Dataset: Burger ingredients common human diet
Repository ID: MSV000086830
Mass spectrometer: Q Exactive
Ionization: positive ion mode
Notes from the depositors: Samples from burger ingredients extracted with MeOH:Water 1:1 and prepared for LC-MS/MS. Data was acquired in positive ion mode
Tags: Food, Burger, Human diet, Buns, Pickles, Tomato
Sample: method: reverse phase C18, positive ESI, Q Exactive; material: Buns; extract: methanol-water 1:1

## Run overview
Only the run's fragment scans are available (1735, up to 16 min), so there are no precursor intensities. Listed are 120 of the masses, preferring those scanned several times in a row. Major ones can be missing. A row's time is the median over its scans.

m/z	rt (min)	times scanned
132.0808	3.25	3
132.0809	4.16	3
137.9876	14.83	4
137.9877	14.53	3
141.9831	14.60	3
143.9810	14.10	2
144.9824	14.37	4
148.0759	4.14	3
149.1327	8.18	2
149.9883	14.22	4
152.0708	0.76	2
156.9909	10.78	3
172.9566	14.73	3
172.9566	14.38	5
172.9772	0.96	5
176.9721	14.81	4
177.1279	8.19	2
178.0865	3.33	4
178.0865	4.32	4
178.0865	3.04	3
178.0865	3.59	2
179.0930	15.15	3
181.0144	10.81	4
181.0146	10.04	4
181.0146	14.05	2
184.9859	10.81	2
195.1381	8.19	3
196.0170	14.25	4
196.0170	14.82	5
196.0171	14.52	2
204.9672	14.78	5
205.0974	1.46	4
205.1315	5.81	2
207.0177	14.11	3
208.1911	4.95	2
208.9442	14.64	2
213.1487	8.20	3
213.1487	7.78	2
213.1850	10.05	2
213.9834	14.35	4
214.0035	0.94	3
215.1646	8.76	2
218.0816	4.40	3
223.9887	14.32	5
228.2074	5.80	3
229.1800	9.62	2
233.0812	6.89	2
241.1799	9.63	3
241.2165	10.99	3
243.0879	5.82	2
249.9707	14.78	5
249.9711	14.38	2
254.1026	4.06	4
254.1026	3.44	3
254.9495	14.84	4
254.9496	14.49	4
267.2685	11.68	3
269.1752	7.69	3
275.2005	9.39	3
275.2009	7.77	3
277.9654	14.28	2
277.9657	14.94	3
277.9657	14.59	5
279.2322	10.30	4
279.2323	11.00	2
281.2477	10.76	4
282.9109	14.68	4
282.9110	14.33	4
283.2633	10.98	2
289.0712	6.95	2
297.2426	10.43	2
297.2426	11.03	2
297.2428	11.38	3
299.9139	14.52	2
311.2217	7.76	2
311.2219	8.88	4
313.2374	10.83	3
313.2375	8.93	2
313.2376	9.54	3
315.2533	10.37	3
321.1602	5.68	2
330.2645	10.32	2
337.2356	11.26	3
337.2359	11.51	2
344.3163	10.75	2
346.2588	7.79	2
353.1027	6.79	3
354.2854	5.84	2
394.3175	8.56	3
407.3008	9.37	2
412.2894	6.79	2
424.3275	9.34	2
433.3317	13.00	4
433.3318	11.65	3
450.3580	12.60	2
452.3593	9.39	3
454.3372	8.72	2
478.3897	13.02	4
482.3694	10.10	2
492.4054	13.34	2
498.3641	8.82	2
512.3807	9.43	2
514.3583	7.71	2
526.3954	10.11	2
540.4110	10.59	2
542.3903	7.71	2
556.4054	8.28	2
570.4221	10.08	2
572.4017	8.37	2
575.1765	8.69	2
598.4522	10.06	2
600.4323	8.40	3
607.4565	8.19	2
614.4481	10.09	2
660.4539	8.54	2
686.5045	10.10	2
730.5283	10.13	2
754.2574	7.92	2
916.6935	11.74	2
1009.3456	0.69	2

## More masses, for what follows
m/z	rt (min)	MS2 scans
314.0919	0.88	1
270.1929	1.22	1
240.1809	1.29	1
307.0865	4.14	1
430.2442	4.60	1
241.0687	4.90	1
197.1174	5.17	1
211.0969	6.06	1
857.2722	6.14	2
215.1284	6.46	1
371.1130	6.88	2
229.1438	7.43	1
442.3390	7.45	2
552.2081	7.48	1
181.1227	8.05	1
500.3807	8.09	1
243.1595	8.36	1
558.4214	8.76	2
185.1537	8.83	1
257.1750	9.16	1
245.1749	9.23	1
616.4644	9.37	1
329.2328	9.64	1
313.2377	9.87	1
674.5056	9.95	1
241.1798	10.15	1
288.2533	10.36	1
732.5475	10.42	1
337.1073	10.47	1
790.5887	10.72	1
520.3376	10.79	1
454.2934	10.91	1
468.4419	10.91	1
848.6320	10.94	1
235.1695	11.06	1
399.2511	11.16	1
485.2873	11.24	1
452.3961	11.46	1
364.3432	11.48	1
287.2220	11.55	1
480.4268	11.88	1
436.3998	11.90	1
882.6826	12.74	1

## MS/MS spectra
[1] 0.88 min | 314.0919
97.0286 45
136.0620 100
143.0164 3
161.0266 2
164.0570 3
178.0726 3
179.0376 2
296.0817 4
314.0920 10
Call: Neutral formula C11H15N5O4S ([M+H]+); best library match 5'-Deoxy-5'-(methylsulfinyl)adenosine, SMILES CS(=O)CC1OC(n2cnc3c(N)ncnc32)C(O)C1O. (Nucleosides, nucleotides, and analogues > 5'-deoxyribonucleosides).
Annotated peaks:
- 314.0920 = C11H16N5O4S+ precursor
- 178.0726 = C7H8N5O+
- 164.0570 = C6H6N5O+
- 143.0164 = C6H7O2S+
- 136.0620 = C5H6N5+ protonated adenine
- 97.0286 = C5H5O2+

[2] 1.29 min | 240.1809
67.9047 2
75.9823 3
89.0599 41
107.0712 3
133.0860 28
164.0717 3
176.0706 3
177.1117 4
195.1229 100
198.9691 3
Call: [M+NH4]+ of C10H22O5, probably 3,6,9,12-Tetraoxatetradecan-1-ol, CCOCCOCCOCCOCCO. Confidence 0.72. Class: Organooxygen compounds.
Annotated peaks:
- 195.1229 = C8H19O5+ (C2H7N lost)
- 177.1117 = C8H17O4+
- 89.0599 = C4H9O2+
Ranked candidates for C10H22O5 [M+NH4]+:
- 3,6,9,12-Tetraoxatetradecan-1-ol, CCOCCOCCOCCOCCO (72%)
- none of these (28%)

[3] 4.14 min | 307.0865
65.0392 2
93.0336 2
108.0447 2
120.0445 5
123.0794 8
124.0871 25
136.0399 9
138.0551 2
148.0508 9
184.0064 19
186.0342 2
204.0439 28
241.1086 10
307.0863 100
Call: [M+H]+ of C13H14N4O3S, probably Cc1cc(C)nc(NS(=O)(=O)c2ccc(NC=O)cc2)n1. Confidence 0.73. Class: Benzene and substituted derivatives.
Annotated peaks:
- 307.0863 = C13H15N4O3S+ precursor
- 241.1086 = C13H13N4O+ (H2O2S lost)
- 204.0439 = C6H10N3O3S+
- 186.0342 = C6H8N3O2S+ (piece *S(=O)(=O)Nc1nc(C)cc(C)n1)
- 184.0064 = C7H6NO3S+ (piece *S(=O)(=O)c1ccc(NC=O)cc1)
- 148.0508 = C7H6N3O+
- 138.0551 = C7H8NO2+
- 136.0399 = C7H6NO2+
- 124.0871 = C6H10N3+ (piece *Nc1nc(C)cc(C)n1)
- 123.0794 = C6H9N3+•
- 120.0445 = C7H6NO+ (piece *c1ccc(NC=O)cc1)
- 108.0447 = C6H6NO+
- 93.0336 = C6H5O+
- 65.0392 = C5H5+
Ranked candidates for C13H14N4O3S [M+H]+:
- Cc1cc(C)nc(NS(=O)(=O)c2ccc(NC=O)cc2)n1 (73%)
- none of these (27%)

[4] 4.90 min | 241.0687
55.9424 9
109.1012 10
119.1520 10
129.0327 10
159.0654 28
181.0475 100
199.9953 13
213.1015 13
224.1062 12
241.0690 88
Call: [M+Na]+ of C9H14O6, probably triacetin, CC(=O)OCC(COC(C)=O)OC(C)=O. Confidence 0.87.
Annotated peaks:
- 241.0690 = C9H14NaO6+ precursor
- 181.0475 = C7H10NaO4+ (C2H4O2 lost)
- 159.0654 = C7H11O4+ (C2H3NaO2 lost)
- 129.0327 = C9H5O+
Ranked candidates for C9H14O6 [M+Na]+:
- triacetin, CC(=O)OCC(COC(C)=O)OC(C)=O (87%)
- none of these (13%)

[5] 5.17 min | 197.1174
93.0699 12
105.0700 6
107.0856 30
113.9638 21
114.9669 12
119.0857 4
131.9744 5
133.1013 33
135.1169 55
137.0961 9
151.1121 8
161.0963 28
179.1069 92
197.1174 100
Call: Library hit: Loliolide; C11H16O3; [M+H]+; CC1(C)CC(O)CC2(C)OC(=O)C=C12. Belongs to Benzofurans.
Annotated peaks:
- 197.1174 = C11H17O3+ precursor
- 179.1069 = C11H15O2+ (H2O lost)
- 161.0963 = C11H13O+ (2 H2O lost)
- 151.1121 = C10H15O+ (CH2O2 lost)
- 137.0961 = C9H13O+ (C2H4O2 lost)
- 135.1169 = C10H15+ (CH2O3 lost)
- 133.1013 = C10H13+ (CH2O2 + H2O lost)
- 119.0857 = C9H11+ (C2H6O3 lost)
- 107.0856 = C8H11+ (C3H6O3 lost)
- 105.0700 = C8H9+ (C3H8O3 lost)
- 93.0699 = C7H9+

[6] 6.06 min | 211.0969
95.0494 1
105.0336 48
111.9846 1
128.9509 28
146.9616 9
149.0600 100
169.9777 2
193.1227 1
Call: [M+H]+ of C11H14O4, probably 2-(2-Hydroxyethoxy)ethyl benzoate, O=C(OCCOCCO)c1ccccc1. Confidence 0.73. Class: Benzene and substituted derivatives.
Annotated peaks:
- 149.0600 = C9H9O2+ (piece *CCOC(=O)c1ccccc1)
- 105.0336 = C7H5O+ benzoyl
Ranked candidates for C11H14O4 [M+H]+:
- 2-(2-Hydroxyethoxy)ethyl benzoate, O=C(OCCOCCO)c1ccccc1 (73%)
- none of these (27%)

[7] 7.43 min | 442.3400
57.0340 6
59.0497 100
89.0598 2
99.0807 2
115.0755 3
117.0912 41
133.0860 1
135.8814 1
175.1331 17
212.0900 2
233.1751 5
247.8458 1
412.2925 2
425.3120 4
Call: [M+NH4]+ of C21H44O8, probably PPG (7), CC(O)COC(C)COC(C)COC(C)COC(C)COC(C)COC(C)CO. Confidence 0.86. Class: Organooxygen compounds.
Annotated peaks:
- 425.3120 = C21H45O8+ (NH3 lost)
- 233.1751 = C12H25O4+
- 175.1331 = C9H19O3+
- 117.0912 = C6H13O2+
- 59.0497 = C3H7O+
- 57.0340 = C3H5O+
Ranked candidates for C21H44O8 [M+NH4]+:
- PPG (7), CC(O)COC(C)COC(C)COC(C)COC(C)COC(C)COC(C)CO (86%)
- CC(O)COCC(C)OCC(C)OCC(C)OCC(C)OCC(C)OCC(C)O (3%)
- none of these (11%)

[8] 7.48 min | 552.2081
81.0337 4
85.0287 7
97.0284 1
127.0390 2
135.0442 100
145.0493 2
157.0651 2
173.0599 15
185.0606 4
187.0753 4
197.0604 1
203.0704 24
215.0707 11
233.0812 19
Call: [M+NH4]+ of C26H30O12; a weak lead is COc1cc(OC2OCC3C(c4ccc5c(c4)OCO5)OCC23)ccc1OC1OC(CO)C(O)C(O)C1O or something close to it. Confidence 0.56.
Annotated peaks:
- 233.0812 = C13H13O4+
- 215.0707 = C13H11O3+
- 203.0704 = C12H11O3+
- 173.0599 = C11H9O2+
- 135.0442 = C8H7O2+
- 85.0287 = C4H5O2+

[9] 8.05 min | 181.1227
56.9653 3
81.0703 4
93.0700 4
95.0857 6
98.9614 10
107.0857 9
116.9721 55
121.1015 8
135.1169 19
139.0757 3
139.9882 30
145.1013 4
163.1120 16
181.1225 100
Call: [M+H]+ of C11H16O2, probably Dihydroactinidiolide, CC1(C)CCCC2(C)OC(=O)C=C12.

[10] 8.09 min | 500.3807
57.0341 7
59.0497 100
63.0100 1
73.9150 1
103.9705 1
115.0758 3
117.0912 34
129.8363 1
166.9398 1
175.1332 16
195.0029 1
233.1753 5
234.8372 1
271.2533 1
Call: [M+NH4]+ of C24H50O9, probably PPG (8), CC(O)COC(C)COC(C)COC(C)COC(C)COC(C)COC(C)COC(C)CO. Confidence 0.72. Class: Organooxygen compounds.
Annotated peaks:
- 233.1753 = C12H25O4+
- 175.1332 = C9H19O3+
- 117.0912 = C6H13O2+
- 59.0497 = C3H7O+
- 57.0341 = C3H5O+
Ranked candidates for C24H50O9 [M+NH4]+:
- PPG (8), CC(O)COC(C)COC(C)COC(C)COC(C)COC(C)COC(C)COC(C)CO (72%)
- CC(O)COC(C)COC(C)COC(C)COCC(C)OCC(C)OCC(C)OCC(C)O (6%)
- none of these (22%)

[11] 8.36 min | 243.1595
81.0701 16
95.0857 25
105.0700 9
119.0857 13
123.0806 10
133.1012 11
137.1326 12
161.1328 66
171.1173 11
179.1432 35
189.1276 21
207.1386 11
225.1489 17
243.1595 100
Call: Tentatively the lipid FA 13:2;O2 (C13H22O4, [M+H]+). Confidence 0.51.
Annotated peaks:
- 243.1595 = C13H23O4+ precursor
- 225.1489 = C13H21O3+ (H2O lost)
- 207.1386 = C13H19O2+ (2 H2O lost)
- 189.1276 = C13H17O+ (3 H2O lost)
- 179.1432 = C12H19O+ (CH2O2 + H2O lost)
- 171.1173 = C13H15+
- 161.1328 = C12H17+
- 137.1326 = C10H17+
- 133.1012 = C10H13+
- 123.0806 = C8H11O+
- 119.0857 = C9H11+
- 105.0700 = C8H9+
- 95.0857 = C7H11+
- 81.0701 = C6H9+

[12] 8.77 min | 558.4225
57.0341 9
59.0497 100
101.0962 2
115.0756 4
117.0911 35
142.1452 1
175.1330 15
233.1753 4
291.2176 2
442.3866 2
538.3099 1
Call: [M+NH4]+ of C27H56O10, probably PPG (9), CC(O)COC(C)COC(C)COC(C)COC(C)COC(C)COC(C)COC(C)COC(C)CO. Confidence 0.88. Class: Organooxygen compounds.
Annotated peaks:
- 175.1330 = C9H19O3+
- 117.0911 = C6H13O2+
- 59.0497 = C3H7O+
- 57.0341 = C3H5O+
Ranked candidates for C27H56O10 [M+NH4]+:
- PPG (9), CC(O)COC(C)COC(C)COC(C)COC(C)COC(C)COC(C)COC(C)COC(C)CO (88%)
- none of these (12%)

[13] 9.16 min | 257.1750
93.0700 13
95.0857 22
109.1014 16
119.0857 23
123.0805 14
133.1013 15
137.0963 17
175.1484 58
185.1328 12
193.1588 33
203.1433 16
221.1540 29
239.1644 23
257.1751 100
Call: Tentatively the lipid FA 14:2;O2 (C14H24O4, [M+H]+). Confidence 0.66.
Annotated peaks:
- 257.1751 = C14H25O4+ precursor
- 239.1644 = C14H23O3+ (H2O lost)
- 221.1540 = C14H21O2+ (2 H2O lost)
- 203.1433 = C14H19O+ (3 H2O lost)
- 193.1588 = C13H21O+ (CH2O2 + H2O lost)
- 185.1328 = C14H17+
- 175.1484 = C13H19+
- 137.0963 = C9H13O+
- 133.1013 = C10H13+
- 123.0805 = C8H11O+
- 119.0857 = C9H11+
- 109.1014 = C8H13+
- 95.0857 = C7H11+
- 93.0700 = C7H9+

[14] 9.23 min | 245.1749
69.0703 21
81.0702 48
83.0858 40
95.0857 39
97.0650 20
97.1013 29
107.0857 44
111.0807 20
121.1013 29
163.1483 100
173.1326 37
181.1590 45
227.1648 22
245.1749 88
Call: [M+H]+, C13H24O4, O=C(O)CCCCCCCCCCCC(=O)O, Brassylic acid [level 2] Lipid shorthand: FA 13:1;O2. Chain isomers are possible. Compound class: Fatty Acyls.
Annotated peaks:
- 245.1749 = C13H25O4+ precursor
- 227.1648 = C13H23O3+ (H2O lost)
- 181.1590 = C12H21O+ (CH2O2 + H2O lost)
- 173.1326 = C13H17+
- 163.1483 = C12H19+
- 121.1013 = C9H13+
- 111.0807 = C7H11O+
- 107.0857 = C8H11+
- 97.1013 = C7H13+
- 97.0650 = C6H9O+
- 95.0857 = C7H11+
- 83.0858 = C6H11+
- 81.0702 = C6H9+
- 69.0703 = C5H9+

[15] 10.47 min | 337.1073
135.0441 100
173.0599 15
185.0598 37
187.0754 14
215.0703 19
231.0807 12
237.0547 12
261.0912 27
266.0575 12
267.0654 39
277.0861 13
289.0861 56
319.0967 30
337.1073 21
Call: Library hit: Sesamin; C20H18O6; [M+H-H2O]+; c1cc2c(cc1C1OCC3C(c4ccc5c(c4)OCO5)OCC13)OCO2. Class: Lignans, neolignans and related compounds > Furanoid lignans.
Annotated peaks:
- 337.1073 = C20H17O5+ precursor
- 319.0967 = C20H15O4+ (H2O lost)
- 289.0861 = C19H13O3+ (CH4O2 lost)
- 277.0861 = C18H13O3+ (C2H4O2 lost)
- 267.0654 = C16H11O4+ (C4H6O lost)
- 266.0575 = C16H10O4+•
- 261.0912 = C18H13O2+ (C2H4O3 lost)
- 237.0547 = C15H9O3+
- 231.0807 = C17H11O+
- 215.0703 = C13H11O3+
- 187.0754 = C12H11O2+
- 185.0598 = C12H9O2+
- 173.0599 = C11H9O2+
- 135.0441 = C8H7O2+

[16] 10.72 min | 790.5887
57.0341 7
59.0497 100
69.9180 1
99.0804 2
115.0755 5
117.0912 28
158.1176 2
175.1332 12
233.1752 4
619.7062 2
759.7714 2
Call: [M+NH4]+ of C39H80O14, probably CC(O)COC(C)COC(C)COC(C)COC(C)COC(C)COC(C)COC(C)COC(C)COC(C)COC(C)COC(C)COC(C)CO. Confidence 0.77. Class: Organooxygen compounds.
Annotated peaks:
- 175.1332 = C9H19O3+
- 117.0912 = C6H13O2+
- 115.0755 = C6H11O2+
- 59.0497 = C3H7O+
- 57.0341 = C3H5O+
Ranked candidates for C39H80O14 [M+NH4]+:
- CC(O)COC(C)COC(C)COC(C)COC(C)COC(C)COC(C)COC(C)COC(C)COC(C)COC(C)COC(C)COC(C)CO (77%)
- none of these (23%)

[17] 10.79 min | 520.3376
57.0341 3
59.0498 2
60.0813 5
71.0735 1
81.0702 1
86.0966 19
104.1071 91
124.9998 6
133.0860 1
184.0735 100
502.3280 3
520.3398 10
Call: lysophosphatidylcholine; LPC 18:2; C26H50NO7P; [M+H]+. The chain is known only by its carbons and double bonds.
Annotated peaks:
- 520.3398 = C26H51NO7P+ precursor
- 184.0735 = C5H15NO4P+
- 124.9998 = C2H6O4P+
- 104.1071 = C5H14NO+
- 86.0966 = C5H12N+
- 60.0813 = C3H10N+

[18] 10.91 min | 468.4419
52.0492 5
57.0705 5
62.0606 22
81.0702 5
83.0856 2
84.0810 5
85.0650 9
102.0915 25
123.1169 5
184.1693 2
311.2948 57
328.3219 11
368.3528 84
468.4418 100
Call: Likely CCCCCCCCCCCCCCCCCC(=O)OCCN1C(C)(C)CC(O)CC1(C)C or a close isomer (C29H57NO3, [M+H]+). Confidence 0.72. Class: Fatty Acyls.
Annotated peaks:
- 468.4418 = C29H58NO3+ precursor
- 368.3528 = C23H46NO2+
- 328.3219 = C20H42NO2+
- 311.2948 = C20H39O2+
- 123.1169 = C9H15+
- 102.0915 = C5H12NO+
- 85.0650 = C5H9O+
- 84.0810 = C5H10N+
- 81.0702 = C6H9+
- 62.0606 = C2H8NO+
- 57.0705 = C4H9+

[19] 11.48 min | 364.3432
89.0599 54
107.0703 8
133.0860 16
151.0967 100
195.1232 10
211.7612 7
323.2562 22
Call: [M+NH4]+ of C20H42O4; a weak lead is 2-[2-(2-tetradecoxyethoxy)ethoxy]ethanol, CCCCCCCCCCCCCCOCCOCCOCCO or something close to it. Confidence 0.57. Class: Organooxygen compounds.
Annotated peaks:
- 151.0967 = C6H15O4+
- 107.0703 = C4H11O3+

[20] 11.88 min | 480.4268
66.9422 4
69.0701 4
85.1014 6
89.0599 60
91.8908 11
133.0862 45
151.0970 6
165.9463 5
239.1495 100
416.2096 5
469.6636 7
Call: [M+NH4]+ of C26H54O6; a weak lead is 2-[2-[2-[2-(2-hexadecoxyethoxy)ethoxy]ethoxy]ethoxy]ethanol, CCCCCCCCCCCCCCCCOCCOCCOCCOCCOCCO or something close to it. Confidence 0.54. Class: Organooxygen compounds.
Annotated peaks:
- 239.1495 = C10H23O6+
- 151.0970 = C6H15O4+
- 85.1014 = C6H13+
- 69.0701 = C5H9+

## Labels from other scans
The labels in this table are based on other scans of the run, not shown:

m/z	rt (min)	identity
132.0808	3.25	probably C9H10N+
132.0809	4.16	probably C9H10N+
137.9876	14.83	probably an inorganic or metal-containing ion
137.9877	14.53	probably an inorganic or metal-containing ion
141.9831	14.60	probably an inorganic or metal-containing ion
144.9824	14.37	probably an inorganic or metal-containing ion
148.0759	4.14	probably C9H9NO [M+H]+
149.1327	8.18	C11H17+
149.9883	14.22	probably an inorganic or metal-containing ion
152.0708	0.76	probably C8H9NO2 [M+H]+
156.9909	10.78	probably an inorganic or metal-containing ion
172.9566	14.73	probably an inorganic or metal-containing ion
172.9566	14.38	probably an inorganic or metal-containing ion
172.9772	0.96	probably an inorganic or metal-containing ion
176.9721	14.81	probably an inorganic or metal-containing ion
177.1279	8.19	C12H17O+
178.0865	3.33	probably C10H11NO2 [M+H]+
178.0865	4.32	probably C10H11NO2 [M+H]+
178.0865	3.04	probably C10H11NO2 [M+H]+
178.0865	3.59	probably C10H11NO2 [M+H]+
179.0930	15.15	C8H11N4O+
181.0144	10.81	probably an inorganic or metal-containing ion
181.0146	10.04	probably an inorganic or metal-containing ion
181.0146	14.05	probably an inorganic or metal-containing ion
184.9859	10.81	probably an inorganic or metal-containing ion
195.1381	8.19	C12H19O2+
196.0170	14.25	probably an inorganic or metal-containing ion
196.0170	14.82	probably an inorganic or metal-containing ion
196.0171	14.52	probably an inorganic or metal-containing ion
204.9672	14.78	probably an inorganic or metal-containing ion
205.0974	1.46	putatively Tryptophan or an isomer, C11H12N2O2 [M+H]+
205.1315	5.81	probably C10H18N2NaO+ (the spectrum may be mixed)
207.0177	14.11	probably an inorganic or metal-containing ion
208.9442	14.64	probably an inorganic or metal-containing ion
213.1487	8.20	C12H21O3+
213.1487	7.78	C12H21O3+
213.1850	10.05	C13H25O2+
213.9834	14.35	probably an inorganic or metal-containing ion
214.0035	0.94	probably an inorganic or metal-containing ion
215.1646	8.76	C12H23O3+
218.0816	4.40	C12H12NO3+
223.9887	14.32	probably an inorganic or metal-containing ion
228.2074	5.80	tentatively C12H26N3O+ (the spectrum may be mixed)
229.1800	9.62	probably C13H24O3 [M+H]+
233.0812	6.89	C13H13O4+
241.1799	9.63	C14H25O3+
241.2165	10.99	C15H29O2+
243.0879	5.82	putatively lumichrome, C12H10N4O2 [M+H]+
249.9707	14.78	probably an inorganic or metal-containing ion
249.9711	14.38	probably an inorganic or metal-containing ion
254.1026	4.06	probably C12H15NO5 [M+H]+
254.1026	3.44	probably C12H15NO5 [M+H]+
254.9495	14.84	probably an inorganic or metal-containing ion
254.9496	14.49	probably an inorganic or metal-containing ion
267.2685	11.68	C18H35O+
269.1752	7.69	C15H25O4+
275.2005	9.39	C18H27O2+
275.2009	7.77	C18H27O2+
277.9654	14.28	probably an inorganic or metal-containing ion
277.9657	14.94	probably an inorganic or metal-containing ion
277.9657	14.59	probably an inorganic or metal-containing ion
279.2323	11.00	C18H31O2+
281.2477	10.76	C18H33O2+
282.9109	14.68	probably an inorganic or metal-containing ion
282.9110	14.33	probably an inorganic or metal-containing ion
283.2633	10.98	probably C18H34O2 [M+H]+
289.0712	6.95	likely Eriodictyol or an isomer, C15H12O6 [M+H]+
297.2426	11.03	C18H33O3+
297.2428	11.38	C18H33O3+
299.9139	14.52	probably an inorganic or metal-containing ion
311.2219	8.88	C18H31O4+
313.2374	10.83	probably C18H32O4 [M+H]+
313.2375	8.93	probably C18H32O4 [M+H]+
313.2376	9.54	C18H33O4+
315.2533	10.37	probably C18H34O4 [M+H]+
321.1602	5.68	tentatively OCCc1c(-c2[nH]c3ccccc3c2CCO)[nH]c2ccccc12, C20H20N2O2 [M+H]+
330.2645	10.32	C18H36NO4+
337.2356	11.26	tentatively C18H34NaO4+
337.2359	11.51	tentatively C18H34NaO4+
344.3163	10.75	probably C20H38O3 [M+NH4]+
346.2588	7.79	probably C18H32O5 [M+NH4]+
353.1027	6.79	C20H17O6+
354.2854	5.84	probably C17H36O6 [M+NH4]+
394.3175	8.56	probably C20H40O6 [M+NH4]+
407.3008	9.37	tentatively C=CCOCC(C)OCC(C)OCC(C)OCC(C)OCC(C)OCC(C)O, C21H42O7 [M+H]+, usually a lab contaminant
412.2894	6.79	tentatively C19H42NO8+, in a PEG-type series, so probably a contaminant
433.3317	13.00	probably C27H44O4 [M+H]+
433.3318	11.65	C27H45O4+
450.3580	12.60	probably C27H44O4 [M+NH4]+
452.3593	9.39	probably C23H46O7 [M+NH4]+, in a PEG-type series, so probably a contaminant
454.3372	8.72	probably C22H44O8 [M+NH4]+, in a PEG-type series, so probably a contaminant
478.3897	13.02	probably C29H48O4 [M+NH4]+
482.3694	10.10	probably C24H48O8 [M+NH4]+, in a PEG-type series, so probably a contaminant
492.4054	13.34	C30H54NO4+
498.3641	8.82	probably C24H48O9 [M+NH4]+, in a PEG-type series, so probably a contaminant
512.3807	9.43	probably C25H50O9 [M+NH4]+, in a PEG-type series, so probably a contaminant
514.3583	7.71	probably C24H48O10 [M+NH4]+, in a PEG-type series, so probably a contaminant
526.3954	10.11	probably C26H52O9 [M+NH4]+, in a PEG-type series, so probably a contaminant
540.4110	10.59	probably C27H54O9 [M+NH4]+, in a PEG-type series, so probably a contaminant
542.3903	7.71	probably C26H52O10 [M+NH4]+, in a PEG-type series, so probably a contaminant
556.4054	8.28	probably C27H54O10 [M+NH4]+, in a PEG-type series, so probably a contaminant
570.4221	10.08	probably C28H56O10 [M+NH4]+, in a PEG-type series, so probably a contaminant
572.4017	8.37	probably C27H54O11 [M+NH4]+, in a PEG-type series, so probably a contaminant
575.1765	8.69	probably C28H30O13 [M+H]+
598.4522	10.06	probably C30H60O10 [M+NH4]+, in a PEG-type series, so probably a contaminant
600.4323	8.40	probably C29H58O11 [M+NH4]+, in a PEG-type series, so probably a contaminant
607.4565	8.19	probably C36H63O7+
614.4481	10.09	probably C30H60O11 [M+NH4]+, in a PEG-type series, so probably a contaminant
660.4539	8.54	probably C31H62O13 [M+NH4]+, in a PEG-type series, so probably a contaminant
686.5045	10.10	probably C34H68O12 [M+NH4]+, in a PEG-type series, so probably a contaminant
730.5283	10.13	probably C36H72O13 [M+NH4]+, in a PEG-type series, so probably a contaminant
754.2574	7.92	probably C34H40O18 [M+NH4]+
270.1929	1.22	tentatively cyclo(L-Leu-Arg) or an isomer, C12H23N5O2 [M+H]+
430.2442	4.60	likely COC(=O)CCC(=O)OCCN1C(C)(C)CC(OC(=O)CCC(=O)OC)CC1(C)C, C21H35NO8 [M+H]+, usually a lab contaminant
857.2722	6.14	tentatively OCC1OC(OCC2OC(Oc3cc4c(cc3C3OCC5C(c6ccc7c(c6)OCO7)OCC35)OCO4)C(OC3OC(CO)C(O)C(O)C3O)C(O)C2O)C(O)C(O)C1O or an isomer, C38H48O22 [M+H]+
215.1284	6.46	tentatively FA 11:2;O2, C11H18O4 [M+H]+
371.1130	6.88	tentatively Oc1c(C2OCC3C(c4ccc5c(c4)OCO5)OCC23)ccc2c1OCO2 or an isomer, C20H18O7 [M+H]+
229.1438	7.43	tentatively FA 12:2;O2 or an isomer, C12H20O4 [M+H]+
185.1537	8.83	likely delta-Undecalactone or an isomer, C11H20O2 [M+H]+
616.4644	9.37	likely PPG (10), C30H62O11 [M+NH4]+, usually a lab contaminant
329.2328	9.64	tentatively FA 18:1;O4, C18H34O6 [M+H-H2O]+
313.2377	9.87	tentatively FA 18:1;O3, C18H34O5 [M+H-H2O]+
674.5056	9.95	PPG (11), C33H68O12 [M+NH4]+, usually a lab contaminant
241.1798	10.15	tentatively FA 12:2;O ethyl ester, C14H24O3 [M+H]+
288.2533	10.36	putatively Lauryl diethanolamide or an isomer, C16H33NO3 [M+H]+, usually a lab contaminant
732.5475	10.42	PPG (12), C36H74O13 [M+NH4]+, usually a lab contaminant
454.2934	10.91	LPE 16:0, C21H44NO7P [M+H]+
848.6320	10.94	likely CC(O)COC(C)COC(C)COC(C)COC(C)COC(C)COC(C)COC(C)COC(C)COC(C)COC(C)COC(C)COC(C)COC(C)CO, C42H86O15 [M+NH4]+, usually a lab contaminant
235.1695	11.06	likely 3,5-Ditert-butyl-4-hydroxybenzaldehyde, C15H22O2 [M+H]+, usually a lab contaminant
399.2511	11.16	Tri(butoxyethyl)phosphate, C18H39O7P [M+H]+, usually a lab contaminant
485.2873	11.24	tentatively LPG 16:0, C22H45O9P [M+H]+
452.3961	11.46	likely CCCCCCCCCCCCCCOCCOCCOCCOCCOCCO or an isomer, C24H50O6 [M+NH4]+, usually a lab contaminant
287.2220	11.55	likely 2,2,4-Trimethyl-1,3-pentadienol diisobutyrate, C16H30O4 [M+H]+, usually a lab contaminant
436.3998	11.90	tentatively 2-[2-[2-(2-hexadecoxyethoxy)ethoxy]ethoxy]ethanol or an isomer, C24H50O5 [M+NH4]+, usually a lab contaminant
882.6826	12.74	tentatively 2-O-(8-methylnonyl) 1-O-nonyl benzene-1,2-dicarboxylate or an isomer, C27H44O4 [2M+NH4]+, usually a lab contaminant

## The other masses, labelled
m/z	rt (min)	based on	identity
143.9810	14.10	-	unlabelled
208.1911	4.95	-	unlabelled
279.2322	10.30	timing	probably [M+H-2H2O]+ of the molecule that gives 315.2533 (C18H34O4)
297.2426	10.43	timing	probably [M+H-H2O]+ of the molecule that gives 315.2533 (C18H34O4)
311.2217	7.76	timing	probably [M+H-H2O]+ of the molecule that gives 346.2588 (C18H32O5)
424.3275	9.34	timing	probably [M+NH4]+ of the molecule that gives 407.3008 (tentatively C=CCOCC(C)OCC(C)OCC(C)OCC(C)OCC(C)OCC(C)O), usually a lab contaminant
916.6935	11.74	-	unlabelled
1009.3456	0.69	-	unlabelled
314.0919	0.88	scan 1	putatively 5'-Deoxy-5'-(methylsulfinyl)adenosine, C11H15N5O4S [M+H]+
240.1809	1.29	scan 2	likely 3,6,9,12-Tetraoxatetradecan-1-ol, C10H22O5 [M+NH4]+, usually a lab contaminant
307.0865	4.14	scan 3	likely Cc1cc(C)nc(NS(=O)(=O)c2ccc(NC=O)cc2)n1, C13H14N4O3S [M+H]+
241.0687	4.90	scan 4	likely triacetin, C9H14O6 [M+Na]+
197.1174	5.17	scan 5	putatively Loliolide, C11H16O3 [M+H]+
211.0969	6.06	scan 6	likely 2-(2-Hydroxyethoxy)ethyl benzoate, C11H14O4 [M+H]+, usually a lab contaminant
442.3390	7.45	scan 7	likely PPG (7), C21H44O8 [M+NH4]+, usually a lab contaminant
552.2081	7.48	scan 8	tentatively COc1cc(OC2OCC3C(c4ccc5c(c4)OCO5)OCC23)ccc1OC1OC(CO)C(O)C(O)C1O or an isomer, C26H30O12 [M+NH4]+
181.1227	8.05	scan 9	likely Dihydroactinidiolide, C11H16O2 [M+H]+
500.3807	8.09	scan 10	likely PPG (8), C24H50O9 [M+NH4]+, usually a lab contaminant
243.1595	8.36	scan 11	tentatively FA 13:2;O2, C13H22O4 [M+H]+
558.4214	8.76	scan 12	likely PPG (9), C27H56O10 [M+NH4]+, usually a lab contaminant
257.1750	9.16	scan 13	tentatively FA 14:2;O2, C14H24O4 [M+H]+
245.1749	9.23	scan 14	putatively Brassylic acid or an isomer, C13H24O4 [M+H]+, usually a lab contaminant
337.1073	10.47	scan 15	putatively Sesamin, C20H18O6 [M+H-H2O]+
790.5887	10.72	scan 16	likely CC(O)COC(C)COC(C)COC(C)COC(C)COC(C)COC(C)COC(C)COC(C)COC(C)COC(C)COC(C)COC(C)CO, C39H80O14 [M+NH4]+, usually a lab contaminant
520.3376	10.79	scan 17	LPC 18:2, C26H50NO7P [M+H]+
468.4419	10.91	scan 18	likely CCCCCCCCCCCCCCCCCC(=O)OCCN1C(C)(C)CC(O)CC1(C)C or an isomer, C29H57NO3 [M+H]+, usually a lab contaminant
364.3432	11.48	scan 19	tentatively 2-[2-(2-tetradecoxyethoxy)ethoxy]ethanol or an isomer, C20H42O4 [M+NH4]+, usually a lab contaminant
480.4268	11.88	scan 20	tentatively 2-[2-[2-[2-(2-hexadecoxyethoxy)ethoxy]ethoxy]ethoxy]ethanol or an isomer, C26H54O6 [M+NH4]+, usually a lab contaminant

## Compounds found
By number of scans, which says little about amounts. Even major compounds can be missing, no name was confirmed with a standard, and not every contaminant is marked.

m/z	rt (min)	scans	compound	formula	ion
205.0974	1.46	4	putatively Tryptophan or an isomer	C11H12N2O2	[M+H]+
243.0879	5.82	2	putatively lumichrome	C12H10N4O2	[M+H]+
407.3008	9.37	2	tentatively C=CCOCC(C)OCC(C)OCC(C)OCC(C)OCC(C)OCC(C)O, usually a lab contaminant	C21H42O7	[M+H]+
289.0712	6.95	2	likely Eriodictyol or an isomer	C15H12O6	[M+H]+
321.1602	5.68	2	tentatively OCCc1c(-c2[nH]c3ccccc3c2CCO)[nH]c2ccccc12	C20H20N2O2	[M+H]+
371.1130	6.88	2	tentatively Oc1c(C2OCC3C(c4ccc5c(c4)OCO5)OCC23)ccc2c1OCO2 or an isomer	C20H18O7	[M+H]+
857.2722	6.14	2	tentatively OCC1OC(OCC2OC(Oc3cc4c(cc3C3OCC5C(c6ccc7c(c6)OCO7)OCC35)OCO4)C(OC3OC(CO)C(O)C(O)C3O)C(O)C2O)C(O)C(O)C1O or an isomer	C38H48O22	[M+H]+
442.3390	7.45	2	likely PPG (7), usually a lab contaminant	C21H44O8	[M+NH4]+
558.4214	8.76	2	likely PPG (9), usually a lab contaminant	C27H56O10	[M+NH4]+
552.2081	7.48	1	tentatively COc1cc(OC2OCC3C(c4ccc5c(c4)OCO5)OCC23)ccc1OC1OC(CO)C(O)C(O)C1O or an isomer	C26H30O12	[M+NH4]+
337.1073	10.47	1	putatively Sesamin	C20H18O6	[M+H-H2O]+
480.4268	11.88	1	tentatively 2-[2-[2-[2-(2-hexadecoxyethoxy)ethoxy]ethoxy]ethoxy]ethanol or an isomer, usually a lab contaminant	C26H54O6	[M+NH4]+
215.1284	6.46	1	tentatively FA 11:2;O2	C11H18O4	[M+H]+
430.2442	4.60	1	likely COC(=O)CCC(=O)OCCN1C(C)(C)CC(OC(=O)CCC(=O)OC)CC1(C)C, usually a lab contaminant	C21H35NO8	[M+H]+
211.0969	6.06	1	likely 2-(2-Hydroxyethoxy)ethyl benzoate, usually a lab contaminant	C11H14O4	[M+H]+
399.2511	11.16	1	Tri(butoxyethyl)phosphate, usually a lab contaminant	C18H39O7P	[M+H]+
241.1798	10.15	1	tentatively FA 12:2;O ethyl ester	C14H24O3	[M+H]+
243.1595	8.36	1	tentatively FA 13:2;O2	C13H22O4	[M+H]+
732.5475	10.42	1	PPG (12), usually a lab contaminant	C36H74O13	[M+NH4]+
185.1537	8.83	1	likely delta-Undecalactone or an isomer	C11H20O2	[M+H]+
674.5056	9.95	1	PPG (11), usually a lab contaminant	C33H68O12	[M+NH4]+
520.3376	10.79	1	LPC 18:2	C26H50NO7P	[M+H]+
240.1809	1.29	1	likely 3,6,9,12-Tetraoxatetradecan-1-ol, usually a lab contaminant	C10H22O5	[M+NH4]+
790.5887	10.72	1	likely CC(O)COC(C)COC(C)COC(C)COC(C)COC(C)COC(C)COC(C)COC(C)COC(C)COC(C)COC(C)COC(C)CO, usually a lab contaminant	C39H80O14	[M+NH4]+
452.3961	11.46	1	likely CCCCCCCCCCCCCCOCCOCCOCCOCCOCCO or an isomer, usually a lab contaminant	C24H50O6	[M+NH4]+
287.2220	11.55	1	likely 2,2,4-Trimethyl-1,3-pentadienol diisobutyrate, usually a lab contaminant	C16H30O4	[M+H]+
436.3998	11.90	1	tentatively 2-[2-[2-(2-hexadecoxyethoxy)ethoxy]ethoxy]ethanol or an isomer, usually a lab contaminant	C24H50O5	[M+NH4]+
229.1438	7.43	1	tentatively FA 12:2;O2 or an isomer	C12H20O4	[M+H]+
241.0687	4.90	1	likely triacetin	C9H14O6	[M+Na]+
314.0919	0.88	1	putatively 5'-Deoxy-5'-(methylsulfinyl)adenosine	C11H15N5O4S	[M+H]+
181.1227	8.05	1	likely Dihydroactinidiolide	C11H16O2	[M+H]+
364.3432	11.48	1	tentatively 2-[2-(2-tetradecoxyethoxy)ethoxy]ethanol or an isomer, usually a lab contaminant	C20H42O4	[M+NH4]+
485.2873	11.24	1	tentatively LPG 16:0	C22H45O9P	[M+H]+
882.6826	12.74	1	tentatively 2-O-(8-methylnonyl) 1-O-nonyl benzene-1,2-dicarboxylate or an isomer, usually a lab contaminant	C27H44O4	[2M+NH4]+
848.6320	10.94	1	likely CC(O)COC(C)COC(C)COC(C)COC(C)COC(C)COC(C)COC(C)COC(C)COC(C)COC(C)COC(C)COC(C)COC(C)CO, usually a lab contaminant	C42H86O15	[M+NH4]+
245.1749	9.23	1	putatively Brassylic acid or an isomer, usually a lab contaminant	C13H24O4	[M+H]+
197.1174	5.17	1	putatively Loliolide	C11H16O3	[M+H]+
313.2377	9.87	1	tentatively FA 18:1;O3	C18H34O5	[M+H-H2O]+
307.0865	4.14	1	likely Cc1cc(C)nc(NS(=O)(=O)c2ccc(NC=O)cc2)n1	C13H14N4O3S	[M+H]+
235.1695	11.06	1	likely 3,5-Ditert-butyl-4-hydroxybenzaldehyde, usually a lab contaminant	C15H22O2	[M+H]+
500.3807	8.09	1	likely PPG (8), usually a lab contaminant	C24H50O9	[M+NH4]+
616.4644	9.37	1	likely PPG (10), usually a lab contaminant	C30H62O11	[M+NH4]+
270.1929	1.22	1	tentatively cyclo(L-Leu-Arg) or an isomer	C12H23N5O2	[M+H]+
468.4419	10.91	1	likely CCCCCCCCCCCCCCCCCC(=O)OCCN1C(C)(C)CC(O)CC1(C)C or an isomer, usually a lab contaminant	C29H57NO3	[M+H]+
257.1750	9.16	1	tentatively FA 14:2;O2	C14H24O4	[M+H]+
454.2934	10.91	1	LPE 16:0	C21H44NO7P	[M+H]+
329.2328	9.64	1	tentatively FA 18:1;O4	C18H34O6	[M+H-H2O]+
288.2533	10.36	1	putatively Lauryl diethanolamide or an isomer, usually a lab contaminant	C16H33NO3	[M+H]+